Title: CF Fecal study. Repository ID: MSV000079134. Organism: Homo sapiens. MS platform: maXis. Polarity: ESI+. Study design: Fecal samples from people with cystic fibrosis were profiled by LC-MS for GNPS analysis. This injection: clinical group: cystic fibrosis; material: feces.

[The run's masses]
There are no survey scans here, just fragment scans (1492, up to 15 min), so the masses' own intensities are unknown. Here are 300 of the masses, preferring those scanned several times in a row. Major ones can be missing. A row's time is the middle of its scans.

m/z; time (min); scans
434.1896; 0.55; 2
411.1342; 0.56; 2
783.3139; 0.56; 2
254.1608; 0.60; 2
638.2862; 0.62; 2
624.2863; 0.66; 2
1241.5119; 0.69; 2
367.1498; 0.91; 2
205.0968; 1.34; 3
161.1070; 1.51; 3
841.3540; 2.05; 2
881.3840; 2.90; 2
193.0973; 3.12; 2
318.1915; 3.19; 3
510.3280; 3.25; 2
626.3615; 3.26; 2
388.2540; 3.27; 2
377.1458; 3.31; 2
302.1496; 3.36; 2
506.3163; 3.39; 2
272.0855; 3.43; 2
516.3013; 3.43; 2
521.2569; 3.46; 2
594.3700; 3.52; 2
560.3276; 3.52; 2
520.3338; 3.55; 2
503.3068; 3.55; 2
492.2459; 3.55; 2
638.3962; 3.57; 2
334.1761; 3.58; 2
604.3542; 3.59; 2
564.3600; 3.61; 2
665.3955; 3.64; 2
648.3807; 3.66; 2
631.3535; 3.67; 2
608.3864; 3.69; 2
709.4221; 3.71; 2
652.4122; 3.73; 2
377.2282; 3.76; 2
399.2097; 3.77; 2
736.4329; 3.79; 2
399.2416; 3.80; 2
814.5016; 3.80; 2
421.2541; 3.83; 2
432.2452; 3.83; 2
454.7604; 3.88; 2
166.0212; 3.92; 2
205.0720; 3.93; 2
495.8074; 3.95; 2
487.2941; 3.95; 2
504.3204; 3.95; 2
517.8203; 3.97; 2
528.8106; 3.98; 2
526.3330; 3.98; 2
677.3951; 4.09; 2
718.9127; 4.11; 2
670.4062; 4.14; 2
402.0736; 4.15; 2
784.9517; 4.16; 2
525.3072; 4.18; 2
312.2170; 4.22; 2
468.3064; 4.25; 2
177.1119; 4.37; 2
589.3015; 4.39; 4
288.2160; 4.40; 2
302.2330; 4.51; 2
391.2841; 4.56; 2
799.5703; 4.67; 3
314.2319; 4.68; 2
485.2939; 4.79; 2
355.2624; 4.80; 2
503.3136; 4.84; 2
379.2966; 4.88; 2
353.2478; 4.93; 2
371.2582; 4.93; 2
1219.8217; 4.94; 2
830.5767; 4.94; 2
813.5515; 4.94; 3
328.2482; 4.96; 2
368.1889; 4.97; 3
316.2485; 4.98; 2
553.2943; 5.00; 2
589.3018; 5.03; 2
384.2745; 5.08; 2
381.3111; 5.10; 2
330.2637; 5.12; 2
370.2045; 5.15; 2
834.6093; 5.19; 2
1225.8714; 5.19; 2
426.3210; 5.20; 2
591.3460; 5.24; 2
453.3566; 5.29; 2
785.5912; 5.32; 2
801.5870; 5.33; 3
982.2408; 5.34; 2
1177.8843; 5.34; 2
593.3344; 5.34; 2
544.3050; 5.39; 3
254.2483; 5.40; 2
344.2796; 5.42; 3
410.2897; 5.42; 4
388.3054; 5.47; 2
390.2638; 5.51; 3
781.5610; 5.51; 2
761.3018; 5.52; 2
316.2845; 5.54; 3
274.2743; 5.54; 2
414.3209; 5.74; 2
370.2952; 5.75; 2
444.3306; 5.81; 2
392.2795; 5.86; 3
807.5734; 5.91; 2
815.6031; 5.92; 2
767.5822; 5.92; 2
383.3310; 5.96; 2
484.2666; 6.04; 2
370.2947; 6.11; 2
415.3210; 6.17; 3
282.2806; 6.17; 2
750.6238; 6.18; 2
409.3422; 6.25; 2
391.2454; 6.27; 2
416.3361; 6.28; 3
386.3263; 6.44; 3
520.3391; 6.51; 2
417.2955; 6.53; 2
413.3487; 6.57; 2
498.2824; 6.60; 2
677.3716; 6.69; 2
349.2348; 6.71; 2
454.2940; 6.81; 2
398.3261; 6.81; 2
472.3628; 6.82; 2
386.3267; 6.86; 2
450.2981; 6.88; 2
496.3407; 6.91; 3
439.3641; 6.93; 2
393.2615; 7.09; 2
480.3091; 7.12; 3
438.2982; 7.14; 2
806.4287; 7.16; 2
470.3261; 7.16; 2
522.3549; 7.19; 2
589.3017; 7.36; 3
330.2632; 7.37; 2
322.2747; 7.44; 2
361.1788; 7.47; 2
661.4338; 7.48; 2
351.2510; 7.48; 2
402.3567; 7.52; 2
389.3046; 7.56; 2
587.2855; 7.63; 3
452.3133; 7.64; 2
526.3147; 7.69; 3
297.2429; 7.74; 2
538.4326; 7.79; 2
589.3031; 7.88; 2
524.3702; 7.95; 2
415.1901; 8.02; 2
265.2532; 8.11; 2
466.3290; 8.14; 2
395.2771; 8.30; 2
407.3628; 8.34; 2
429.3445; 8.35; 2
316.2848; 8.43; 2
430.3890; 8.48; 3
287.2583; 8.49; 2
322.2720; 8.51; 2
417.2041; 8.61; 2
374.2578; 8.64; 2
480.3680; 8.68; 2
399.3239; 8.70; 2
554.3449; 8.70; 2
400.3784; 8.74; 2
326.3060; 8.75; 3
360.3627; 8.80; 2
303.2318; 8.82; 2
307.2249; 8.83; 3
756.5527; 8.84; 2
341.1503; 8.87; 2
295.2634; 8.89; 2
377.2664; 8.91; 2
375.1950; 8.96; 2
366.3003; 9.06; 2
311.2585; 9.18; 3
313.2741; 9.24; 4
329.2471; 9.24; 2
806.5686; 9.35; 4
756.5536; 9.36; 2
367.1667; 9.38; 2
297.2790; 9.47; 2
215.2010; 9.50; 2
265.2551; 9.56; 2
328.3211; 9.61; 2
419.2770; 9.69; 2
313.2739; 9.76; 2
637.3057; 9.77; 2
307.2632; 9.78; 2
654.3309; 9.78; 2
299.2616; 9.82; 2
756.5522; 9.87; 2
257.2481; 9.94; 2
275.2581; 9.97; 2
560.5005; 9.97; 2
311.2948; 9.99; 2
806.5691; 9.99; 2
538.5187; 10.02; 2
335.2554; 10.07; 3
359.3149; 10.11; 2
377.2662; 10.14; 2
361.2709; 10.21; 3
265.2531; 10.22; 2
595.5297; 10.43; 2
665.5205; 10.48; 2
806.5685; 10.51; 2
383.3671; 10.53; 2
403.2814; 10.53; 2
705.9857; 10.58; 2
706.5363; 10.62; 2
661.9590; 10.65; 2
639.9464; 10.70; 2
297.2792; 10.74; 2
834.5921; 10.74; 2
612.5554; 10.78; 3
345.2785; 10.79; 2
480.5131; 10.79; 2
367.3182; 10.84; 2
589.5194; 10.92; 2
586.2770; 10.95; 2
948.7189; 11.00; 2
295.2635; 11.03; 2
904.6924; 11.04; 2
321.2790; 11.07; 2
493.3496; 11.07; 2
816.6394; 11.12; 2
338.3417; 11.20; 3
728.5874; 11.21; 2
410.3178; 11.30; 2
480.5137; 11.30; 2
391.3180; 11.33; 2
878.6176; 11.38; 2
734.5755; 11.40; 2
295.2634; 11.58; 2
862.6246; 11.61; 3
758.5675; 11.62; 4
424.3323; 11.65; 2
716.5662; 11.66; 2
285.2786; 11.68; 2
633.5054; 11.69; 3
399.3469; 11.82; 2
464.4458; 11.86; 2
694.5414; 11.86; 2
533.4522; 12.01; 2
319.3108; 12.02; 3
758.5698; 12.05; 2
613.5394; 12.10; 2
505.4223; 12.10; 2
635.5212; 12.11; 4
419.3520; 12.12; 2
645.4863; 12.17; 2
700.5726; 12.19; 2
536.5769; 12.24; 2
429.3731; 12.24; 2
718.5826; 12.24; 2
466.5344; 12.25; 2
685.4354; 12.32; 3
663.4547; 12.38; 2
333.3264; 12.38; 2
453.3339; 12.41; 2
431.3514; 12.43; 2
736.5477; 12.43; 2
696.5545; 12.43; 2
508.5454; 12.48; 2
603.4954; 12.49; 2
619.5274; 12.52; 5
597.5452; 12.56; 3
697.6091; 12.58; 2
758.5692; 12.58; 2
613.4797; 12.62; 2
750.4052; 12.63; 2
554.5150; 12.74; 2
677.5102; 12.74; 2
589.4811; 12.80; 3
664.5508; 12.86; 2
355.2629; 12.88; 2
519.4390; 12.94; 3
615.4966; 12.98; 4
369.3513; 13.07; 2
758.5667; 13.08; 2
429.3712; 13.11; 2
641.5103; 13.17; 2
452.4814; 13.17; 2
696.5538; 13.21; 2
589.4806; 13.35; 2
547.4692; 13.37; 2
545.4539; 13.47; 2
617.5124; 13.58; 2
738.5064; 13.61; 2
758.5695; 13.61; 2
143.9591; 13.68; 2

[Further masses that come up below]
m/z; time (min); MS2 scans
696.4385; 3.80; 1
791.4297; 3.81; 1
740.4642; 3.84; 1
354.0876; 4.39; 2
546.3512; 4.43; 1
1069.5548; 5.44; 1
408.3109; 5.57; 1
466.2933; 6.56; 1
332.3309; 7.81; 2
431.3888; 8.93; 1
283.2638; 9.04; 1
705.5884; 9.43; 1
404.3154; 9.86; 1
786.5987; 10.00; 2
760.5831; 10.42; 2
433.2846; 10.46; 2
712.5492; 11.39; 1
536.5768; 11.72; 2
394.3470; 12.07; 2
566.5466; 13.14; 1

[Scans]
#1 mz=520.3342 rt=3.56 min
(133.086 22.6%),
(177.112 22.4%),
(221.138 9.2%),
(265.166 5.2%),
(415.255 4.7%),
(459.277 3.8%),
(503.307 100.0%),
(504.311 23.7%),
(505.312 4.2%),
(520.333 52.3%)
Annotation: [M+NH4]+ of C22H46O12, probably undecaethylene glycol, OCCOCCOCCOCCOCCOCCOCCOCCOCCOCCOCCO. Estimated probability 0.85. Likely class: Organooxygen compounds.
Peak formulas, by exact mass: m/z 133.086 C6H13O3+; m/z 177.112 C8H17O4+; m/z 221.138 C10H21O5+; m/z 265.166 C12H25O6+; m/z 503.307 C22H47O12+ (NH3 lost); m/z 520.333 precursor
Possible structures for C22H46O12 [M+NH4]+ (probability): 0.85 undecaethylene glycol, OCCOCCOCCOCCOCCOCCOCCOCCOCCOCCOCCO; 0.15 not listed

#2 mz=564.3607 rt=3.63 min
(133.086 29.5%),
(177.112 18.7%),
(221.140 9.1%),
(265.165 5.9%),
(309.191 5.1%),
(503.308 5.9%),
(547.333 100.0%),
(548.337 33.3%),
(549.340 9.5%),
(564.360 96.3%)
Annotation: [M+NH4]+ of C24H50O13, probably dodecaethylene glycol, OCCOCCOCCOCCOCCOCCOCCOCCOCCOCCOCCOCCO. Estimated probability 0.81. Likely class: Organooxygen compounds.
Peak formulas, by exact mass: m/z 133.086 C6H13O3+; m/z 177.112 C8H17O4+; m/z 221.140 C10H21O5+; m/z 265.165 C12H25O6+; m/z 309.191 C14H29O7+; m/z 503.308 C22H47O12+ (C2H7NO lost); m/z 547.333 C24H51O13+ (NH3 lost); m/z 564.360 precursor
Possible structures for C24H50O13 [M+NH4]+ (probability): 0.81 dodecaethylene glycol, OCCOCCOCCOCCOCCOCCOCCOCCOCCOCCOCCOCCO; 0.19 not listed

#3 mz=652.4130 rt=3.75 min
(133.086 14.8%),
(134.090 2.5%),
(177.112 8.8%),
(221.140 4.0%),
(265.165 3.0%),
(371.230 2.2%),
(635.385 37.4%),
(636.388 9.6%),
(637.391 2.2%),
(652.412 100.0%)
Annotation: [M+NH4]+ of C28H58O15, probably HO-PEG14-OH, OCCOCCOCCOCCOCCOCCOCCOCCOCCOCCOCCOCCOCCOCCO. Estimated probability 0.80. Likely class: Organooxygen compounds.
Peak formulas, by exact mass: m/z 133.086 C6H13O3+; m/z 177.112 C8H17O4+; m/z 221.140 C10H21O5+; m/z 265.165 C12H25O6+; m/z 371.230 C16H35O9+; m/z 635.385 C28H59O15+ (NH3 lost); m/z 652.412 precursor
Possible structures for C28H58O15 [M+NH4]+ (probability): 0.80 HO-PEG14-OH, OCCOCCOCCOCCOCCOCCOCCOCCOCCOCCOCCOCCOCCOCCO; 0.20 not listed

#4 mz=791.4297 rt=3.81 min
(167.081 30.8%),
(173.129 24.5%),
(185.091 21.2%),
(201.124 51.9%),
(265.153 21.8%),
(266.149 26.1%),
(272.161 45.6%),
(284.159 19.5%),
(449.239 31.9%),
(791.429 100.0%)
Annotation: Tentatively CC(NC(=O)C(NC(=O)C(N)C(C)O)C(C)C)C(=O)NC(C)C(=O)N1CCCC1C(=O)NC(CO)C(=O)NC(C(=O)NC(Cc1ccccc1)C(=O)O)C(C)C or a related isomer (C37H58N8O11, [M+H]+). Estimated probability 0.51. Likely class: Polypeptides.
Peak formulas, by exact mass: m/z 167.081 C8H11N2O2+; m/z 173.129 C8H17N2O2+; m/z 185.091 C8H13N2O3+; m/z 201.124 C9H17N2O3+; m/z 266.149 C13H20N3O3+; m/z 284.159 C13H22N3O4+; m/z 791.429 precursor
Possible structures for C37H58N8O11 [M+H]+ (probability): 0.41 CC(NC(=O)C(NC(=O)C(N)C(C)O)C(C)C)C(=O)NC(C)C(=O)N1CCCC1C(=O)NC(CO)C(=O)NC(C(=O)NC(Cc1ccccc1)C(=O)O)C(C)C; 0.04 CC(C)CC(NC(=O)C(N)CO)C(=O)NC(C)C(=O)NC(C)C(=O)N1CCCC1C(=O)NC(CO)C(=O)NC(C(=O)NC(Cc1ccccc1)C(=O)O)C(C)C (in silico); 0.55 not listed

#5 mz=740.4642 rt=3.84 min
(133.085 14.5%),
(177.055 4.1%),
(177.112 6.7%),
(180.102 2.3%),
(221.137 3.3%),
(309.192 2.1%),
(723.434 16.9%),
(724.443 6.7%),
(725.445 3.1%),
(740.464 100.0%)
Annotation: Tentatively HO-PEG16-OH, OCCOCCOCCOCCOCCOCCOCCOCCOCCOCCOCCOCCOCCOCCOCCOCCO (C32H66O17, [M+NH4]+). Estimated probability 0.51.
Peak formulas, by exact mass: m/z 133.085 C6H13O3+; m/z 177.055 C10H9O3+; m/z 177.112 C8H17O4+; m/z 180.102 C10H14NO2+; m/z 221.137 C10H21O5+; m/z 309.192 C14H29O7+; m/z 723.434 C32H67O17+ (NH3 lost); m/z 740.464 precursor
Possible structures for C32H66O17 [M+NH4]+ (probability): 0.51 HO-PEG16-OH, OCCOCCOCCOCCOCCOCCOCCOCCOCCOCCOCCOCCOCCOCCOCCOCCO; 0.49 not listed

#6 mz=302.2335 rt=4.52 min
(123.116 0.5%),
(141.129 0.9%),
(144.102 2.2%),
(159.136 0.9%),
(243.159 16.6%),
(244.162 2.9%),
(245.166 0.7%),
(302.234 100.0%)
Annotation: Likely the lipid CAR 9:0 (C16H31NO4, [M+H]+). Estimated probability 0.82.
Peak formulas, by exact mass: m/z 144.102 C7H14NO2+; m/z 243.159 C13H23O4+ (C3H9N lost); m/z 302.234 precursor

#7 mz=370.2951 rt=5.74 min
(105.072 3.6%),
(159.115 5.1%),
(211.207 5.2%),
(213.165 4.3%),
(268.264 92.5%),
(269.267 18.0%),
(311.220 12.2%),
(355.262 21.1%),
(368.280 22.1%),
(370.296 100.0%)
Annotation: Tentatively the lipid CAR 14:1 (C21H40NO4, [M]+). Estimated probability 0.59.
Peak formulas, by exact mass: m/z 268.264 C17H34NO+; m/z 311.220 C18H31O4+ (C3H9N lost); m/z 370.296 precursor

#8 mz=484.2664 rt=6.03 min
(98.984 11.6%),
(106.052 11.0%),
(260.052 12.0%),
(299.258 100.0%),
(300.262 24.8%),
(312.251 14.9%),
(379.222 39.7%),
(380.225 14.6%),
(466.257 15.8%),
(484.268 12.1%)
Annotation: Tentatively the lipid LPS 15:0 (C21H42NO9P, [M+H]+). Estimated probability 0.53.
Peak formulas, by exact mass: m/z 98.984 H4O4P+; m/z 260.052 C6H15NO8P+; m/z 299.258 C18H35O3+; m/z 312.251 C18H34NO3+; m/z 379.222 C18H36O6P+; m/z 466.257 C21H41NO8P+ (H2O lost); m/z 484.268 precursor

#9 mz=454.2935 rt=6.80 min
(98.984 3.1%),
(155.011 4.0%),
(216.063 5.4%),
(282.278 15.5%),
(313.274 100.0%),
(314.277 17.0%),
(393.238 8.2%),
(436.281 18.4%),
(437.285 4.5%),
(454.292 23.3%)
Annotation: LPE 16:0, C21H44NO7P, [M+H]+; lysophosphatidylethanolamine by its class-specific fragments.
Peak formulas, by exact mass: m/z 155.011 C3H8O5P+; m/z 216.063 C5H15NO6P+; m/z 282.278 C18H36NO+; m/z 313.274 C19H37O3+; m/z 393.238 C19H38O6P+ (C2H7NO lost); m/z 436.281 C21H43NO6P+ (H2O lost); m/z 454.292 precursor

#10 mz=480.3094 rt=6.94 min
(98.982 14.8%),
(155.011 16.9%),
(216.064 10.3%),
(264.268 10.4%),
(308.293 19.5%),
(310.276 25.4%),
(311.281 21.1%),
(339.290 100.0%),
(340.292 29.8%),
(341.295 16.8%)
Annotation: lysophosphatidylethanolamine; LPE 18:1; C23H46NO7P; [M+H]+. Double-bond position and branching are not determined.
Peak formulas, by exact mass: m/z 155.011 C3H8O5P+; m/z 264.268 C18H34N+; m/z 308.293 C20H38NO+; m/z 310.276 C19H36NO2+; m/z 339.290 C21H39O3+

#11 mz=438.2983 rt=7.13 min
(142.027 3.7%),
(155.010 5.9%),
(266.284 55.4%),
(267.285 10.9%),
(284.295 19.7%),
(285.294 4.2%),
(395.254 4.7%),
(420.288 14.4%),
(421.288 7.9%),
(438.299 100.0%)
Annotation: [M+H]+ of C21H44NO6P. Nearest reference: LPE O-16:1; the fit is partial. The chain is known only by its carbons and double bonds. Class: ether lysophosphatidylethanolamine.
Peak formulas, by exact mass: m/z 142.027 C2H9NO4P+; m/z 155.010 C3H8O5P+; m/z 266.284 C18H36N+; m/z 284.295 C18H38NO+; m/z 420.288 C21H43NO5P+ (H2O lost); m/z 438.299 precursor

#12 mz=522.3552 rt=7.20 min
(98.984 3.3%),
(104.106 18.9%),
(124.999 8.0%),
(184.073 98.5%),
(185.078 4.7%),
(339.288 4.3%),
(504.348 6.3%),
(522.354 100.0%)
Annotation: Fragments are those of a lysophosphatidylcholine. Mass fits LPC 18:1, C26H52NO7P, as [M+H]+.
Peak formulas, by exact mass: m/z 104.106 C5H14NO+; m/z 124.999 C2H6O4P+; m/z 184.073 C5H15NO4P+; m/z 339.288 C21H39O3+; m/z 504.348 C26H51NO6P+ (H2O lost); m/z 522.354 precursor

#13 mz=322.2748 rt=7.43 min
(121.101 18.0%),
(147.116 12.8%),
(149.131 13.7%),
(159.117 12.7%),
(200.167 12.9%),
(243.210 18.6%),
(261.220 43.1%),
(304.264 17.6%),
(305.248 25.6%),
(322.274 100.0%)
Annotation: Likely the lipid NAE 18:3 (C20H35NO2, [M+H]+). Estimated probability 0.74.
Peak formulas, by exact mass: m/z 121.101 C9H13+; m/z 147.116 C11H15+; m/z 159.117 C12H15+; m/z 243.210 C18H27+; m/z 261.220 C18H29O+ (C2H7NO lost); m/z 304.264 C20H34NO+ (H2O lost); m/z 305.248 C20H33O2+ (NH3 lost); m/z 322.274 precursor

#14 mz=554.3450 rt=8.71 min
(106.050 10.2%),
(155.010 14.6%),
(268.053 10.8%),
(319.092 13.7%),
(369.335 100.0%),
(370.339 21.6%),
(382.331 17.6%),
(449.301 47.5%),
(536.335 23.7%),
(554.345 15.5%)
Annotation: Likely the lipid LPS 20:0 (C26H52NO9P, [M+H]+). Estimated probability 0.73.
Peak formulas, by exact mass: m/z 106.050 C3H8NO3+; m/z 155.010 C3H8O5P+; m/z 369.335 C23H45O3+; m/z 382.331 C23H44NO3+; m/z 449.301 C23H46O6P+; m/z 536.335 C26H51NO8P+ (H2O lost); m/z 554.345 precursor

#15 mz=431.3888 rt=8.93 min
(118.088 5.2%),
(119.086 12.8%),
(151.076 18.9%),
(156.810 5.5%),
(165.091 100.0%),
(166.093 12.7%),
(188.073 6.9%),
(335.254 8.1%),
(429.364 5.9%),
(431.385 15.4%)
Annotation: [M+H]+ of C29H50O2; probably alpha-Tocopherol, Cc1c(C)c2c(c(C)c1O)CCC(C)(CCCC(C)CCCC(C)CCCC(C)C)O2 or a near isomer. Estimated probability 0.73. Likely class: Prenol lipids.
Peak formulas, by exact mass: m/z 119.086 C9H11+; m/z 151.076 C9H11O2+; m/z 165.091 C10H13O2+; m/z 431.385 precursor
Possible structures for C29H50O2 [M+H]+ (probability): 0.20 alpha-Tocopherol, Cc1c(C)c2c(c(C)c1O)CCC(C)(CCCC(C)CCCC(C)CCCC(C)C)O2; 0.80 not listed

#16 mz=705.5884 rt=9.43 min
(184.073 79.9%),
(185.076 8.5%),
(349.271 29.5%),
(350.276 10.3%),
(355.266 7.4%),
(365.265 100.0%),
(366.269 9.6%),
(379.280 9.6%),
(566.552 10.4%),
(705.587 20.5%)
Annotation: Lipid: SM 34:0;O2 (C39H81N2O6P, [M+H]+). Only the total of carbons and double bonds is known.
Peak formulas, by exact mass: m/z 184.073 C5H15NO4P+; m/z 566.552 C36H72NO3+; m/z 705.587 precursor

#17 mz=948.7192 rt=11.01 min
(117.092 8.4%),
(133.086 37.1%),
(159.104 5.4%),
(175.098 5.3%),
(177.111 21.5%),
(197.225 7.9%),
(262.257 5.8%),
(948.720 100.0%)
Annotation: Tentatively CCCCCCCCCCCCCCCCCCOCCOCCOCCOCCOCCOCCOCCOCCOCCOCCOCCOCCOCCOCCOCCO or a related isomer (C48H98O16, [M+NH4]+). Estimated probability 0.58.
Peak formulas, by exact mass: m/z 117.092 C6H13O2+; m/z 133.086 C6H13O3+; m/z 159.104 C11H13N+•; m/z 175.098 C8H15O4+; m/z 177.111 C8H17O4+; m/z 197.225 C14H29+; m/z 948.720 precursor

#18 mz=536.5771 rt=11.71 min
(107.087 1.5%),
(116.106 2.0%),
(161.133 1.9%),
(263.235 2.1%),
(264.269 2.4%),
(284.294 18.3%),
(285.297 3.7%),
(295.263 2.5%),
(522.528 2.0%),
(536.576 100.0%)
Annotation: Tentatively N-octadecyloctadecanamide, CCCCCCCCCCCCCCCCCCNC(=O)CCCCCCCCCCCCCCCCC or a related isomer (C36H73NO, [M+H]+). Estimated probability 0.59.
Peak formulas, by exact mass: m/z 116.106 C6H14NO+; m/z 264.269 C18H34N+; m/z 284.294 C18H38NO+; m/z 536.576 precursor

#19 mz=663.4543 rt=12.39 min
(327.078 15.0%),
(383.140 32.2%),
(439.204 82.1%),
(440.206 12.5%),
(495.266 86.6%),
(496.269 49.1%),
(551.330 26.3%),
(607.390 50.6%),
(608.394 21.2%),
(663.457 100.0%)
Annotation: Tris(2,4-di-tert-butylphenyl)phosphate, C42H63O4P, [M+H]+, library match (level 2). SMILES CC(C)(C)c1ccc(OP(=O)(Oc2ccc(C(C)(C)C)cc2C(C)(C)C)Oc2ccc(C(C)(C)C)cc2C(C)(C)C)c(C(C)(C)C)c1 Regioisomers cannot be ruled out by MS2. (Organic phosphoric acids and derivatives).
Peak formulas, by exact mass: m/z 383.140 C22H24O4P+; m/z 439.204 C26H32O4P+; m/z 495.266 C30H40O4P+; m/z 551.330 C34H48O4P+; m/z 607.390 C38H56O4P+ (C4H8 lost); m/z 663.457 precursor

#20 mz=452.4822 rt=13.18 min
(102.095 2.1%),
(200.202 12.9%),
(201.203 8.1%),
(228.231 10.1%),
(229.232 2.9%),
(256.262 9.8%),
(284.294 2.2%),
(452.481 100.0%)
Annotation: Tentatively N-hexadecyltetradecanamide, CCCCCCCCCCCCCCCCNC(=O)CCCCCCCCCCCCC or a related isomer (C30H61NO, [M+H]+). Estimated probability 0.52.
Peak formulas, by exact mass: m/z 200.202 C12H26NO+; m/z 228.231 C14H30NO+; m/z 256.262 C16H34NO+; m/z 284.294 C18H38NO+; m/z 452.481 precursor
Possible structures for C30H61NO [M+H]+ (probability): 0.36 N-hexadecyltetradecanamide, CCCCCCCCCCCCCCCCNC(=O)CCCCCCCCCCCCC; 0.33 N-octadecyldodecanamide, CCCCCCCCCCCCCCCCCCNC(=O)CCCCCCCCCCC; 0.11 N-tetradecylhexadecanamide, CCCCCCCCCCCCCCCC(=O)NCCCCCCCCCCCCCC; 0.20 not listed

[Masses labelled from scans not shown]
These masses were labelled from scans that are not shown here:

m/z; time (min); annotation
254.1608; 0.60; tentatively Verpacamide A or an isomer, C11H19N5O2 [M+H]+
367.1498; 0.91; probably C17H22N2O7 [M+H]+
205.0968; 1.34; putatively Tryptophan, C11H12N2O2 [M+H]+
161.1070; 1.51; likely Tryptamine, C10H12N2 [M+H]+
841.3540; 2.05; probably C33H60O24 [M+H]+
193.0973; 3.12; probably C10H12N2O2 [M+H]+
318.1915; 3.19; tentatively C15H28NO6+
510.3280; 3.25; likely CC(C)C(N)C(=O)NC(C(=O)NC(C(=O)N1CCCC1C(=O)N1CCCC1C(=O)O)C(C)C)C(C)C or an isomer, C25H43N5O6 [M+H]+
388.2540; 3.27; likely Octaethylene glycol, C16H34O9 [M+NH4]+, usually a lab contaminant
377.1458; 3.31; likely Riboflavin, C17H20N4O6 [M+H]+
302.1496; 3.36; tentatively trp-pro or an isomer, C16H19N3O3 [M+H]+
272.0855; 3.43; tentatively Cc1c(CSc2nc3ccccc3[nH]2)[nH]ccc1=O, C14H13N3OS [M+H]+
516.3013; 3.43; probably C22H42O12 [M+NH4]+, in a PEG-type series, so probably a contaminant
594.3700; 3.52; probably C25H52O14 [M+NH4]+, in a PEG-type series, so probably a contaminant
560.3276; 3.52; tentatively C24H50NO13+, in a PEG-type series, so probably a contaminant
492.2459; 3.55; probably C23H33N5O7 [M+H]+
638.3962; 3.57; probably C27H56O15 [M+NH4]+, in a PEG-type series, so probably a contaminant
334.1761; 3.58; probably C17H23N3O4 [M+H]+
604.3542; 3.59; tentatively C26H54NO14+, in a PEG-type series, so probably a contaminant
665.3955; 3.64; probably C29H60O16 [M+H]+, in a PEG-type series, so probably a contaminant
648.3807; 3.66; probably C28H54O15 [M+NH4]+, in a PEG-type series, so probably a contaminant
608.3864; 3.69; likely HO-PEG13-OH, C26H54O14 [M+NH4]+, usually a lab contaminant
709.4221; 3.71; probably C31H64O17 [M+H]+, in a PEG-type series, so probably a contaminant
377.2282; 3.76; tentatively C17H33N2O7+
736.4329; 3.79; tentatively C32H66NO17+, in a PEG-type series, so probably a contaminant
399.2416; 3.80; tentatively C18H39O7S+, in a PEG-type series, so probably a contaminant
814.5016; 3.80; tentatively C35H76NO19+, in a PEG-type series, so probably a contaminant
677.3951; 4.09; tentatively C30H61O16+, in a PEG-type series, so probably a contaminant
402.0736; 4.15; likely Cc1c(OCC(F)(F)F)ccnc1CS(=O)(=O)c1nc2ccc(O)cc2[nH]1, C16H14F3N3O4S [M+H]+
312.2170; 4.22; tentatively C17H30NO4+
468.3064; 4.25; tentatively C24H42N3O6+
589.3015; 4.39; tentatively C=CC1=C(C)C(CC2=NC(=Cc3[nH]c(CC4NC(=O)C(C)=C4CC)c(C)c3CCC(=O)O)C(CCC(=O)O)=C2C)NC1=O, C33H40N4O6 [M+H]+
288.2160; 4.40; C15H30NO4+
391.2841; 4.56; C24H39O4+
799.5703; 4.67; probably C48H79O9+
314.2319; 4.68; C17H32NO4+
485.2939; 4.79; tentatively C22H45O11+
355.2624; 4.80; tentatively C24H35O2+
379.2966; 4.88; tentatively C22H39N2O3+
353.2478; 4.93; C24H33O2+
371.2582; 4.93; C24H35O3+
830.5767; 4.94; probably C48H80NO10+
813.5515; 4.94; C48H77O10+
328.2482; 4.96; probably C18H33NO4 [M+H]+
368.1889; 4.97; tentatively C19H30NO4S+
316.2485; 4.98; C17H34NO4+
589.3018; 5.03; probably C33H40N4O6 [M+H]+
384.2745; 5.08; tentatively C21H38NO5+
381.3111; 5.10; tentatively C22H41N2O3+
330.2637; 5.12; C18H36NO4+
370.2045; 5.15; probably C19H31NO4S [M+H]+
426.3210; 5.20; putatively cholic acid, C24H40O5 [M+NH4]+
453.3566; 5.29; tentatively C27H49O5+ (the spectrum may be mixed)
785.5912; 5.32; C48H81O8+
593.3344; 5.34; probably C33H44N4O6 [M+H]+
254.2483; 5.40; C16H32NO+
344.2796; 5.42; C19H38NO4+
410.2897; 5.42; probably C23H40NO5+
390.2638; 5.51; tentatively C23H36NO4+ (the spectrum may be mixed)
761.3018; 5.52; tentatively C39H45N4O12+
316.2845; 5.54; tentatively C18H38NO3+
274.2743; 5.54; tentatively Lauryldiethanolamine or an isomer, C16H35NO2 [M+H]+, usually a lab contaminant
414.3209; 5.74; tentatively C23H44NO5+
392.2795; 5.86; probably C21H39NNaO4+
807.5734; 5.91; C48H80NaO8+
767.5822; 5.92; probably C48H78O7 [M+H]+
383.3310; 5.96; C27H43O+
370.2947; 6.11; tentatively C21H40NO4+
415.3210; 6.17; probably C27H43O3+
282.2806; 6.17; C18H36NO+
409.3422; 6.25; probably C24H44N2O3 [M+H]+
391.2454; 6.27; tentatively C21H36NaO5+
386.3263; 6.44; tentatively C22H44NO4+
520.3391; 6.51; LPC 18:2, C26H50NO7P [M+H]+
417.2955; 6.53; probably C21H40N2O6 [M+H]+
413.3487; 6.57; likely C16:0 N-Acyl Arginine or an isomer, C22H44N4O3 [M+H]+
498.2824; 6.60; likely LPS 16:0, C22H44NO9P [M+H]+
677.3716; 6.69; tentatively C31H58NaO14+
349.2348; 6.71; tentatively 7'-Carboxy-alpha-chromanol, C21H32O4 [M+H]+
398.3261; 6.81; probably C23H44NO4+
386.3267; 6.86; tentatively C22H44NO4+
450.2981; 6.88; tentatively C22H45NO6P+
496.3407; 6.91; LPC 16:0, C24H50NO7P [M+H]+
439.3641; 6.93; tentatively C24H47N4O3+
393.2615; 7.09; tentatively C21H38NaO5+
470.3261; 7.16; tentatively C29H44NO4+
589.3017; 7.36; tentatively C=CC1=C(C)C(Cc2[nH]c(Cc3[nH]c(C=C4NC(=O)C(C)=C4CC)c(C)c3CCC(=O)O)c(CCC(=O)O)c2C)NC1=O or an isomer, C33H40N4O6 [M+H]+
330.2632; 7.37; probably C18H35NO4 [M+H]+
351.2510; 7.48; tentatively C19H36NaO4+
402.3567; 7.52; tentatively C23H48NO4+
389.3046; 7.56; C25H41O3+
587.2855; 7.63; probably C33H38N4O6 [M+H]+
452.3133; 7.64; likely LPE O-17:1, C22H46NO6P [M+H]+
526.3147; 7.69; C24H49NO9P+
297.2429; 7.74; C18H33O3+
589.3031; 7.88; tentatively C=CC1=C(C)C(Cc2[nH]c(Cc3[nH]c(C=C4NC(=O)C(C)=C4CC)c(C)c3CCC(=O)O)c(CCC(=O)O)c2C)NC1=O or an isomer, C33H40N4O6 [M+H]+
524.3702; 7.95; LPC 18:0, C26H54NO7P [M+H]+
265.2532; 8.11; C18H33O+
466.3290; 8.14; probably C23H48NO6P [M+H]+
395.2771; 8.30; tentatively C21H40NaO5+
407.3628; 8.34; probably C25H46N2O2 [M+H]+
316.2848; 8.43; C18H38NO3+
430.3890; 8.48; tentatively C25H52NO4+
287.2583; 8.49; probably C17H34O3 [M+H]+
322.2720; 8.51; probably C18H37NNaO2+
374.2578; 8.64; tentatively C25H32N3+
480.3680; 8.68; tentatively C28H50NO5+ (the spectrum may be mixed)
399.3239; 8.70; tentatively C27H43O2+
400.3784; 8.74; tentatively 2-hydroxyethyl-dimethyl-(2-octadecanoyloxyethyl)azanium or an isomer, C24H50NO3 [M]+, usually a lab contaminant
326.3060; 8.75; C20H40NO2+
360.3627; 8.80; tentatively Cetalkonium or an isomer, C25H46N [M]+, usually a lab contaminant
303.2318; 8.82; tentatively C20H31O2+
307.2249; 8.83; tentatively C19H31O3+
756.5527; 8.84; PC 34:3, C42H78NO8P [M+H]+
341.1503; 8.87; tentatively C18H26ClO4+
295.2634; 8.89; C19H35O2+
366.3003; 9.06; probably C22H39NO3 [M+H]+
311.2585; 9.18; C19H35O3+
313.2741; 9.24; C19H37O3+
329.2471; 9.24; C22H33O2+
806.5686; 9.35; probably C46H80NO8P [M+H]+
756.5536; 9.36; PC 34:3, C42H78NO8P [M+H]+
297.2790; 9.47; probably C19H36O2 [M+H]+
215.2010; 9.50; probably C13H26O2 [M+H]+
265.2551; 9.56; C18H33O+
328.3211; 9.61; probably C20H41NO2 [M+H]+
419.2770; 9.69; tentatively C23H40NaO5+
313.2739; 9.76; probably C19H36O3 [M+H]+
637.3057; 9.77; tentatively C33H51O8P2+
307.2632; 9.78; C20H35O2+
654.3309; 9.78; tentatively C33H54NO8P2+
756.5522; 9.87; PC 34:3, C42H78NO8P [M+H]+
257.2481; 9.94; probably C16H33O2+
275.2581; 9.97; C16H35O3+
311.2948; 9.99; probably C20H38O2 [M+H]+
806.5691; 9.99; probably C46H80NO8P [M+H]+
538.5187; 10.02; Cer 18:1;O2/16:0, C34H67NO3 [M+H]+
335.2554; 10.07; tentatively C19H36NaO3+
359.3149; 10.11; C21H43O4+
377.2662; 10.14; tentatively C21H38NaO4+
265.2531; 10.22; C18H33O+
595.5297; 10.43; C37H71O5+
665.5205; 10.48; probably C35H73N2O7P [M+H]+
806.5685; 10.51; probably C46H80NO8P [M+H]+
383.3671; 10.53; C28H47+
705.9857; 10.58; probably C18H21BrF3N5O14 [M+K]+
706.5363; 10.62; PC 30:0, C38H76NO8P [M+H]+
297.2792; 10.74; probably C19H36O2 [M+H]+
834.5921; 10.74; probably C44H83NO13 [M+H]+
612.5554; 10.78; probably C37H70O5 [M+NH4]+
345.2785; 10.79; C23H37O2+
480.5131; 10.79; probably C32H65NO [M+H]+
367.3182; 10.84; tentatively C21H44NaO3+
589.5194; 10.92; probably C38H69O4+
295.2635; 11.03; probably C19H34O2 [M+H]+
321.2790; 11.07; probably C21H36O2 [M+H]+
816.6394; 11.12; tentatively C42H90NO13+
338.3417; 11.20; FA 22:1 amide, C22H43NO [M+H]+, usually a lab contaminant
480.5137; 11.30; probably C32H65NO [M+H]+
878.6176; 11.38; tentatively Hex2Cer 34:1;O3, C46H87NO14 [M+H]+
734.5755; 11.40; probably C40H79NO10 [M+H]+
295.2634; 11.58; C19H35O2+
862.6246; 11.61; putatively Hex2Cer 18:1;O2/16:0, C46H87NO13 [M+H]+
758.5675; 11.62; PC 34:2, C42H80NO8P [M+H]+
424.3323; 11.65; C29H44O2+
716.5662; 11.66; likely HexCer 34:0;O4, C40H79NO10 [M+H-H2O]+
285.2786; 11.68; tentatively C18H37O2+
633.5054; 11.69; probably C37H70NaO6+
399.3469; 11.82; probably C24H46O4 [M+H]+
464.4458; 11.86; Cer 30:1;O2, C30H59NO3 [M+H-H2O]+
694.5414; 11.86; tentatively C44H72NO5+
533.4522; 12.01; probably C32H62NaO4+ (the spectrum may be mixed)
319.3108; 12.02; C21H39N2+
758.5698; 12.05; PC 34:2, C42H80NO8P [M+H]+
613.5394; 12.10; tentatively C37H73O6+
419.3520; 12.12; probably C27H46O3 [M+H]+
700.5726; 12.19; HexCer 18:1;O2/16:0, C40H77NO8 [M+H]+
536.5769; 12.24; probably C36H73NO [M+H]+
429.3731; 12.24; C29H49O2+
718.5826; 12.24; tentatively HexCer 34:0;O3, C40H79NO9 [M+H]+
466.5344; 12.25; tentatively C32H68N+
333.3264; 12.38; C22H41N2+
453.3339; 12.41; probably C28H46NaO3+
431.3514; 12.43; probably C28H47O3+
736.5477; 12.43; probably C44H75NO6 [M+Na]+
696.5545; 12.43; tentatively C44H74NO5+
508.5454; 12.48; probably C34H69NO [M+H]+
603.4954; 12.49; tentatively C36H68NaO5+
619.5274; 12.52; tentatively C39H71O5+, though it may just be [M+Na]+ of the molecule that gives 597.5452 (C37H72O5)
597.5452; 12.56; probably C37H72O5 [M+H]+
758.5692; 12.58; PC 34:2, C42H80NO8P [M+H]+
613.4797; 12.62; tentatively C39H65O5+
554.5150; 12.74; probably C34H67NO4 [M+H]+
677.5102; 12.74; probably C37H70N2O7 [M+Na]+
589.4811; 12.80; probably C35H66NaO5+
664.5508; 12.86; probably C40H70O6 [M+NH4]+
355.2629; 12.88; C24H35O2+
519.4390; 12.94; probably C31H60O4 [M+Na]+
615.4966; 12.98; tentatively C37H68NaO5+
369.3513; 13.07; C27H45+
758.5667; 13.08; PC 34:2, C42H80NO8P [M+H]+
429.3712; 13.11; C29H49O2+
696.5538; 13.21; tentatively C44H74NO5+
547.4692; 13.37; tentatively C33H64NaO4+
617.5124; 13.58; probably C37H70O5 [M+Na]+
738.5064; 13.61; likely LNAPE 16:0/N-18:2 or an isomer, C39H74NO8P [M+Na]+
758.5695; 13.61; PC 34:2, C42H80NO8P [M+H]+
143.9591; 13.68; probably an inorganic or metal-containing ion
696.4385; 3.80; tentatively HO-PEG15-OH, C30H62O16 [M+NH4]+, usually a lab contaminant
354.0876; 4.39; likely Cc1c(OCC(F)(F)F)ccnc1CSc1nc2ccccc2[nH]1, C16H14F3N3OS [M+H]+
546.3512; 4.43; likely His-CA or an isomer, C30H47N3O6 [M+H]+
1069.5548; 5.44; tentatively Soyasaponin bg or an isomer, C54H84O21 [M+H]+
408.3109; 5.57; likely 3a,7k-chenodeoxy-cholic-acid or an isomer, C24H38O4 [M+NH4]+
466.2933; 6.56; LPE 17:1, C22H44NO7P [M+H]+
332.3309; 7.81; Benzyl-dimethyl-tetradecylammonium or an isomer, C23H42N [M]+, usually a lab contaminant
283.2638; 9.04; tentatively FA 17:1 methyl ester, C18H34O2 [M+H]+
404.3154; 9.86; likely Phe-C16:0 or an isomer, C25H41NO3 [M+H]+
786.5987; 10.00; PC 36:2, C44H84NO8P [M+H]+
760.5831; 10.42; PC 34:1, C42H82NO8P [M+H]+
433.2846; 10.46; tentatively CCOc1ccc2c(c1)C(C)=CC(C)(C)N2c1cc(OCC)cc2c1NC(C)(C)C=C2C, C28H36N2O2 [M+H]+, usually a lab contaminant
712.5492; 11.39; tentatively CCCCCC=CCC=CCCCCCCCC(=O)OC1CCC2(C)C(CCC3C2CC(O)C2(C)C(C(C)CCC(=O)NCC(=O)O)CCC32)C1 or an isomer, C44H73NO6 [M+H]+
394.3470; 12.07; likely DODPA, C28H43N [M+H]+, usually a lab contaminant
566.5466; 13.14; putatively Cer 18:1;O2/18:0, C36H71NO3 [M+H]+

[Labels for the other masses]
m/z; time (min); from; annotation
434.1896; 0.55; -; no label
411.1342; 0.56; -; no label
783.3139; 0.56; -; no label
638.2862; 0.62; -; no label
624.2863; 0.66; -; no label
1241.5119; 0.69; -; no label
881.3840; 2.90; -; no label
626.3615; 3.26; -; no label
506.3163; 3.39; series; probably a PEG-type polymer or detergent, in a series with steps of C2H4O
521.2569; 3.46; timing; probably [M+Na]+ of the molecule that gives 516.3013 (C22H42O12), in a PEG-type series, so probably a contaminant
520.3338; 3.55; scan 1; likely undecaethylene glycol, C22H46O12 [M+NH4]+, usually a lab contaminant
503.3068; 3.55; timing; probably [M+H]+ of the molecule that gives 520.3338 (likely undecaethylene glycol), usually a lab contaminant
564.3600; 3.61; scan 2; likely dodecaethylene glycol, C24H50O13 [M+NH4]+, usually a lab contaminant
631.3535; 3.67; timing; probably [M+H]+ of the molecule that gives 648.3807 (C28H54O15), in a PEG-type series, so probably a contaminant
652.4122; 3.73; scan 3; likely HO-PEG14-OH, C28H58O15 [M+NH4]+, usually a lab contaminant
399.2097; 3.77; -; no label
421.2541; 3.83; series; probably a PEG-type polymer or detergent, in a series with steps of C2H4O
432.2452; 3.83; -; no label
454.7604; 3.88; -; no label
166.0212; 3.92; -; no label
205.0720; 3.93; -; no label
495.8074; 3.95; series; probably a PEG-type polymer or detergent, in a series with steps of C2H4O
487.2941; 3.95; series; probably a PEG-type polymer or detergent, in a series with steps of C2H4O
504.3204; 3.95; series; probably a PEG-type polymer or detergent, in a series with steps of C2H4O
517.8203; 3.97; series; probably a PEG-type polymer or detergent, in a series with steps of C2H4O
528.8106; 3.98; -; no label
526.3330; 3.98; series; probably a PEG-type polymer or detergent, in a series with steps of C2H4O
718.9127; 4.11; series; probably a PEG-type polymer or detergent, in a series with steps of C2H4O
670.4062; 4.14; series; probably a PEG-type polymer or detergent, in a series with steps of C2H4O
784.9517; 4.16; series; probably a PEG-type polymer or detergent, in a series with steps of C2H4O
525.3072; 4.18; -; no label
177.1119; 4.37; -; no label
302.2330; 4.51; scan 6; likely CAR 9:0, C16H31NO4 [M+H]+
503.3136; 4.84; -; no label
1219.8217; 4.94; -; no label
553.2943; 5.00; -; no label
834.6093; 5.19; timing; probably [2M+NH4]+ of the molecule that gives 426.3210 (putatively cholic acid)
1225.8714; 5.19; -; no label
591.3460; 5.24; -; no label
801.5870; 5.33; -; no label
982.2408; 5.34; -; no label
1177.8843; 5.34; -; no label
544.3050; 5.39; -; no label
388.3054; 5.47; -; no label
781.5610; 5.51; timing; probably [2M+H]+ of the molecule that gives 408.3109 (likely 3a,7k-chenodeoxy-cholic-acid or an isomer)
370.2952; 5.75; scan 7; tentatively CAR 14:1, C21H40NO4 [M]+
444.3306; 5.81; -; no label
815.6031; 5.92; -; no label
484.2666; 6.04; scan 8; tentatively LPS 15:0, C21H42NO9P [M+H]+
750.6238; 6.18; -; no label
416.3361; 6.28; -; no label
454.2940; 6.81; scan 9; LPE 16:0, C21H44NO7P [M+H]+
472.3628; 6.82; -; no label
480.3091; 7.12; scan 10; LPE 18:1, C23H46NO7P [M+H]+
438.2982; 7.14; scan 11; tentatively LPE O-16:1 or an isomer, C21H44NO6P [M+H]+
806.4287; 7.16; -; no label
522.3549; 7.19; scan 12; LPC 18:1, C26H52NO7P [M+H]+
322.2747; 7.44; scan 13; likely NAE 18:3, C20H35NO2 [M+H]+
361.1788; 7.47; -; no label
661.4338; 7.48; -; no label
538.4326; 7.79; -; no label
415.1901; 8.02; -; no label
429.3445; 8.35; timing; probably [M+Na]+ of the molecule that gives 407.3628 (C25H46N2O2)
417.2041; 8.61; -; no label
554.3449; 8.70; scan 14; likely LPS 20:0, C26H52NO9P [M+H]+
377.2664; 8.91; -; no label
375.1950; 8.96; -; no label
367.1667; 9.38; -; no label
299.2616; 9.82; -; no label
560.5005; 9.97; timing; probably [M+Na]+ of the molecule that gives 538.5187 (Cer 18:1;O2/16:0)
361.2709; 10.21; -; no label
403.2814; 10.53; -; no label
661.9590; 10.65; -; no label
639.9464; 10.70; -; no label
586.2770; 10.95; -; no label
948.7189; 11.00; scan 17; tentatively CCCCCCCCCCCCCCCCCCOCCOCCOCCOCCOCCOCCOCCOCCOCCOCCOCCOCCOCCOCCOCCO or an isomer, C48H98O16 [M+NH4]+, usually a lab contaminant
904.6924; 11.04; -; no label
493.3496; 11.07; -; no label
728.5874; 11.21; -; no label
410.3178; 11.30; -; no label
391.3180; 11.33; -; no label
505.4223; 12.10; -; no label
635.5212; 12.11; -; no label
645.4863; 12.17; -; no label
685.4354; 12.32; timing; probably [M+Na]+ of the molecule that gives 663.4547 (putatively Tris(2,4-di-tert-butylphenyl)phosphate), usually a lab contaminant
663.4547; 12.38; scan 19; putatively Tris(2,4-di-tert-butylphenyl)phosphate, C42H63O4P [M+H]+, usually a lab contaminant
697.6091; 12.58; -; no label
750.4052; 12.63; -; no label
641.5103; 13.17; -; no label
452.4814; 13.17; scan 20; tentatively N-hexadecyltetradecanamide or an isomer, C30H61NO [M+H]+
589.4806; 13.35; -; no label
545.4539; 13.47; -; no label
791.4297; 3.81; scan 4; tentatively CC(NC(=O)C(NC(=O)C(N)C(C)O)C(C)C)C(=O)NC(C)C(=O)N1CCCC1C(=O)NC(CO)C(=O)NC(C(=O)NC(Cc1ccccc1)C(=O)O)C(C)C or an isomer, C37H58N8O11 [M+H]+
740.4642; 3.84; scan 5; tentatively HO-PEG16-OH, C32H66O17 [M+NH4]+, usually a lab contaminant
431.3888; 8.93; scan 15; likely alpha-Tocopherol or an isomer, C29H50O2 [M+H]+
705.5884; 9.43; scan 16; SM 34:0;O2, C39H81N2O6P [M+H]+
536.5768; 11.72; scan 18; tentatively N-octadecyloctadecanamide or an isomer, C36H73NO [M+H]+, usually a lab contaminant

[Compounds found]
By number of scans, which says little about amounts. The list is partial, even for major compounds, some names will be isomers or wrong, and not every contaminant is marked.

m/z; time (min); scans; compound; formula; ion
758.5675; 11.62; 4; PC 34:2; C42H80NO8P; [M+H]+
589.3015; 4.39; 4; tentatively C=CC1=C(C)C(CC2=NC(=Cc3[nH]c(CC4NC(=O)C(C)=C4CC)c(C)c3CCC(=O)O)C(CCC(=O)O)=C2C)NC1=O; C33H40N4O6; [M+H]+
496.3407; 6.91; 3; LPC 16:0; C24H50NO7P; [M+H]+
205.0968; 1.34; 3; putatively Tryptophan; C11H12N2O2; [M+H]+
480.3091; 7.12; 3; LPE 18:1; C23H46NO7P; [M+H]+
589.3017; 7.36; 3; tentatively C=CC1=C(C)C(Cc2[nH]c(Cc3[nH]c(C=C4NC(=O)C(C)=C4CC)c(C)c3CCC(=O)O)c(CCC(=O)O)c2C)NC1=O or an isomer; C33H40N4O6; [M+H]+
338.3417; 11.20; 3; FA 22:1 amide, usually a lab contaminant; C22H43NO; [M+H]+
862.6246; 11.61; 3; putatively Hex2Cer 18:1;O2/16:0; C46H87NO13; [M+H]+
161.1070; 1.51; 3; likely Tryptamine; C10H12N2; [M+H]+
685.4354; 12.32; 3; putatively Tris(2,4-di-tert-butylphenyl)phosphate, usually a lab contaminant; C42H63O4P; probably [M+Na]+
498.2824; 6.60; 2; likely LPS 16:0; C22H44NO9P; [M+H]+
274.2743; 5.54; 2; tentatively Lauryldiethanolamine or an isomer, usually a lab contaminant; C16H35NO2; [M+H]+
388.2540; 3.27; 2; likely Octaethylene glycol, usually a lab contaminant; C16H34O9; [M+NH4]+
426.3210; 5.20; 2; putatively cholic acid; C24H40O5; [M+NH4]+
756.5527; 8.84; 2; PC 34:3; C42H78NO8P; [M+H]+
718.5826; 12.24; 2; tentatively HexCer 34:0;O3; C40H79NO9; [M+H]+
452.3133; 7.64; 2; likely LPE O-17:1; C22H46NO6P; [M+H]+
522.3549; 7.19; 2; LPC 18:1; C26H52NO7P; [M+H]+
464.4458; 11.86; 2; Cer 30:1;O2; C30H59NO3; [M+H-H2O]+
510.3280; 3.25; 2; likely CC(C)C(N)C(=O)NC(C(=O)NC(C(=O)N1CCCC1C(=O)N1CCCC1C(=O)O)C(C)C)C(C)C or an isomer; C25H43N5O6; [M+H]+
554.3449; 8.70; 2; likely LPS 20:0; C26H52NO9P; [M+H]+
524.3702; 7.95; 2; LPC 18:0; C26H54NO7P; [M+H]+
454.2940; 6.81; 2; LPE 16:0; C21H44NO7P; [M+H]+
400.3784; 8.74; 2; tentatively 2-hydroxyethyl-dimethyl-(2-octadecanoyloxyethyl)azanium or an isomer, usually a lab contaminant; C24H50NO3; [M]+
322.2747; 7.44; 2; likely NAE 18:3; C20H35NO2; [M+H]+
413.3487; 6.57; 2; likely C16:0 N-Acyl Arginine or an isomer; C22H44N4O3; [M+H]+
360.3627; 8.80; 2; tentatively Cetalkonium or an isomer, usually a lab contaminant; C25H46N; [M]+
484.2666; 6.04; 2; tentatively LPS 15:0; C21H42NO9P; [M+H]+
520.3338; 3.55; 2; likely undecaethylene glycol, usually a lab contaminant; C22H46O12; [M+NH4]+
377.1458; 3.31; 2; likely Riboflavin; C17H20N4O6; [M+H]+
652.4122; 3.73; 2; likely HO-PEG14-OH, usually a lab contaminant; C28H58O15; [M+NH4]+
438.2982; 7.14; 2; tentatively LPE O-16:1 or an isomer; C21H44NO6P; [M+H]+
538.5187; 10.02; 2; Cer 18:1;O2/16:0; C34H67NO3; [M+H]+
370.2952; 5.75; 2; tentatively CAR 14:1; C21H40NO4; [M]+
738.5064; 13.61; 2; likely LNAPE 16:0/N-18:2 or an isomer; C39H74NO8P; [M+Na]+
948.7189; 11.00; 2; tentatively CCCCCCCCCCCCCCCCCCOCCOCCOCCOCCOCCOCCOCCOCCOCCOCCOCCOCCOCCOCCOCCO or an isomer, usually a lab contaminant; C48H98O16; [M+NH4]+
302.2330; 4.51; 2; likely CAR 9:0; C16H31NO4; [M+H]+
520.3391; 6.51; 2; LPC 18:2; C26H50NO7P; [M+H]+
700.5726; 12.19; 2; HexCer 18:1;O2/16:0; C40H77NO8; [M+H]+
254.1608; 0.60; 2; tentatively Verpacamide A or an isomer; C11H19N5O2; [M+H]+
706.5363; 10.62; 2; PC 30:0; C38H76NO8P; [M+H]+
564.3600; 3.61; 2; likely dodecaethylene glycol, usually a lab contaminant; C24H50O13; [M+NH4]+
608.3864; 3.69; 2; likely HO-PEG13-OH, usually a lab contaminant; C26H54O14; [M+NH4]+
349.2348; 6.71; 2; tentatively 7'-Carboxy-alpha-chromanol; C21H32O4; [M+H]+
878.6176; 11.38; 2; tentatively Hex2Cer 34:1;O3; C46H87NO14; [M+H]+
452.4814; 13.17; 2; tentatively N-hexadecyltetradecanamide or an isomer; C30H61NO; [M+H]+
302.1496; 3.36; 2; tentatively trp-pro or an isomer; C16H19N3O3; [M+H]+
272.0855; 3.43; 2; tentatively Cc1c(CSc2nc3ccccc3[nH]2)[nH]ccc1=O; C14H13N3OS; [M+H]+
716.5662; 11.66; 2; likely HexCer 34:0;O4; C40H79NO10; [M+H-H2O]+
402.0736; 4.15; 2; likely Cc1c(OCC(F)(F)F)ccnc1CS(=O)(=O)c1nc2ccc(O)cc2[nH]1; C16H14F3N3O4S; [M+H]+
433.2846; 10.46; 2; tentatively CCOc1ccc2c(c1)C(C)=CC(C)(C)N2c1cc(OCC)cc2c1NC(C)(C)C=C2C, usually a lab contaminant; C28H36N2O2; [M+H]+
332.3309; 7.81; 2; Benzyl-dimethyl-tetradecylammonium or an isomer, usually a lab contaminant; C23H42N; [M]+
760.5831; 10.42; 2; PC 34:1; C42H82NO8P; [M+H]+
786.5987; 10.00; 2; PC 36:2; C44H84NO8P; [M+H]+
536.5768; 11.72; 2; tentatively N-octadecyloctadecanamide or an isomer, usually a lab contaminant; C36H73NO; [M+H]+
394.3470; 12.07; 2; likely DODPA, usually a lab contaminant; C28H43N; [M+H]+
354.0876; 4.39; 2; likely Cc1c(OCC(F)(F)F)ccnc1CSc1nc2ccccc2[nH]1; C16H14F3N3OS; [M+H]+
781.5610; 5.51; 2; likely 3a,7k-chenodeoxy-cholic-acid or an isomer; C24H38O4; probably [2M+H]+
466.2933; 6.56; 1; LPE 17:1; C22H44NO7P; [M+H]+
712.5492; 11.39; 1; tentatively CCCCCC=CCC=CCCCCCCCC(=O)OC1CCC2(C)C(CCC3C2CC(O)C2(C)C(C(C)CCC(=O)NCC(=O)O)CCC32)C1 or an isomer; C44H73NO6; [M+H]+
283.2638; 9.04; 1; tentatively FA 17:1 methyl ester; C18H34O2; [M+H]+
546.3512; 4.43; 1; likely His-CA or an isomer; C30H47N3O6; [M+H]+
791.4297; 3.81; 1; tentatively CC(NC(=O)C(NC(=O)C(N)C(C)O)C(C)C)C(=O)NC(C)C(=O)N1CCCC1C(=O)NC(CO)C(=O)NC(C(=O)NC(Cc1ccccc1)C(=O)O)C(C)C or an isomer; C37H58N8O11; [M+H]+
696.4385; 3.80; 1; tentatively HO-PEG15-OH, usually a lab contaminant; C30H62O16; [M+NH4]+
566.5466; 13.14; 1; putatively Cer 18:1;O2/18:0; C36H71NO3; [M+H]+
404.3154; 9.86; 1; likely Phe-C16:0 or an isomer; C25H41NO3; [M+H]+
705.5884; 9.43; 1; SM 34:0;O2; C39H81N2O6P; [M+H]+
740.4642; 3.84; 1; tentatively HO-PEG16-OH, usually a lab contaminant; C32H66O17; [M+NH4]+
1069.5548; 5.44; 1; tentatively Soyasaponin bg or an isomer; C54H84O21; [M+H]+
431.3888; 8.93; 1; likely alpha-Tocopherol or an isomer; C29H50O2; [M+H]+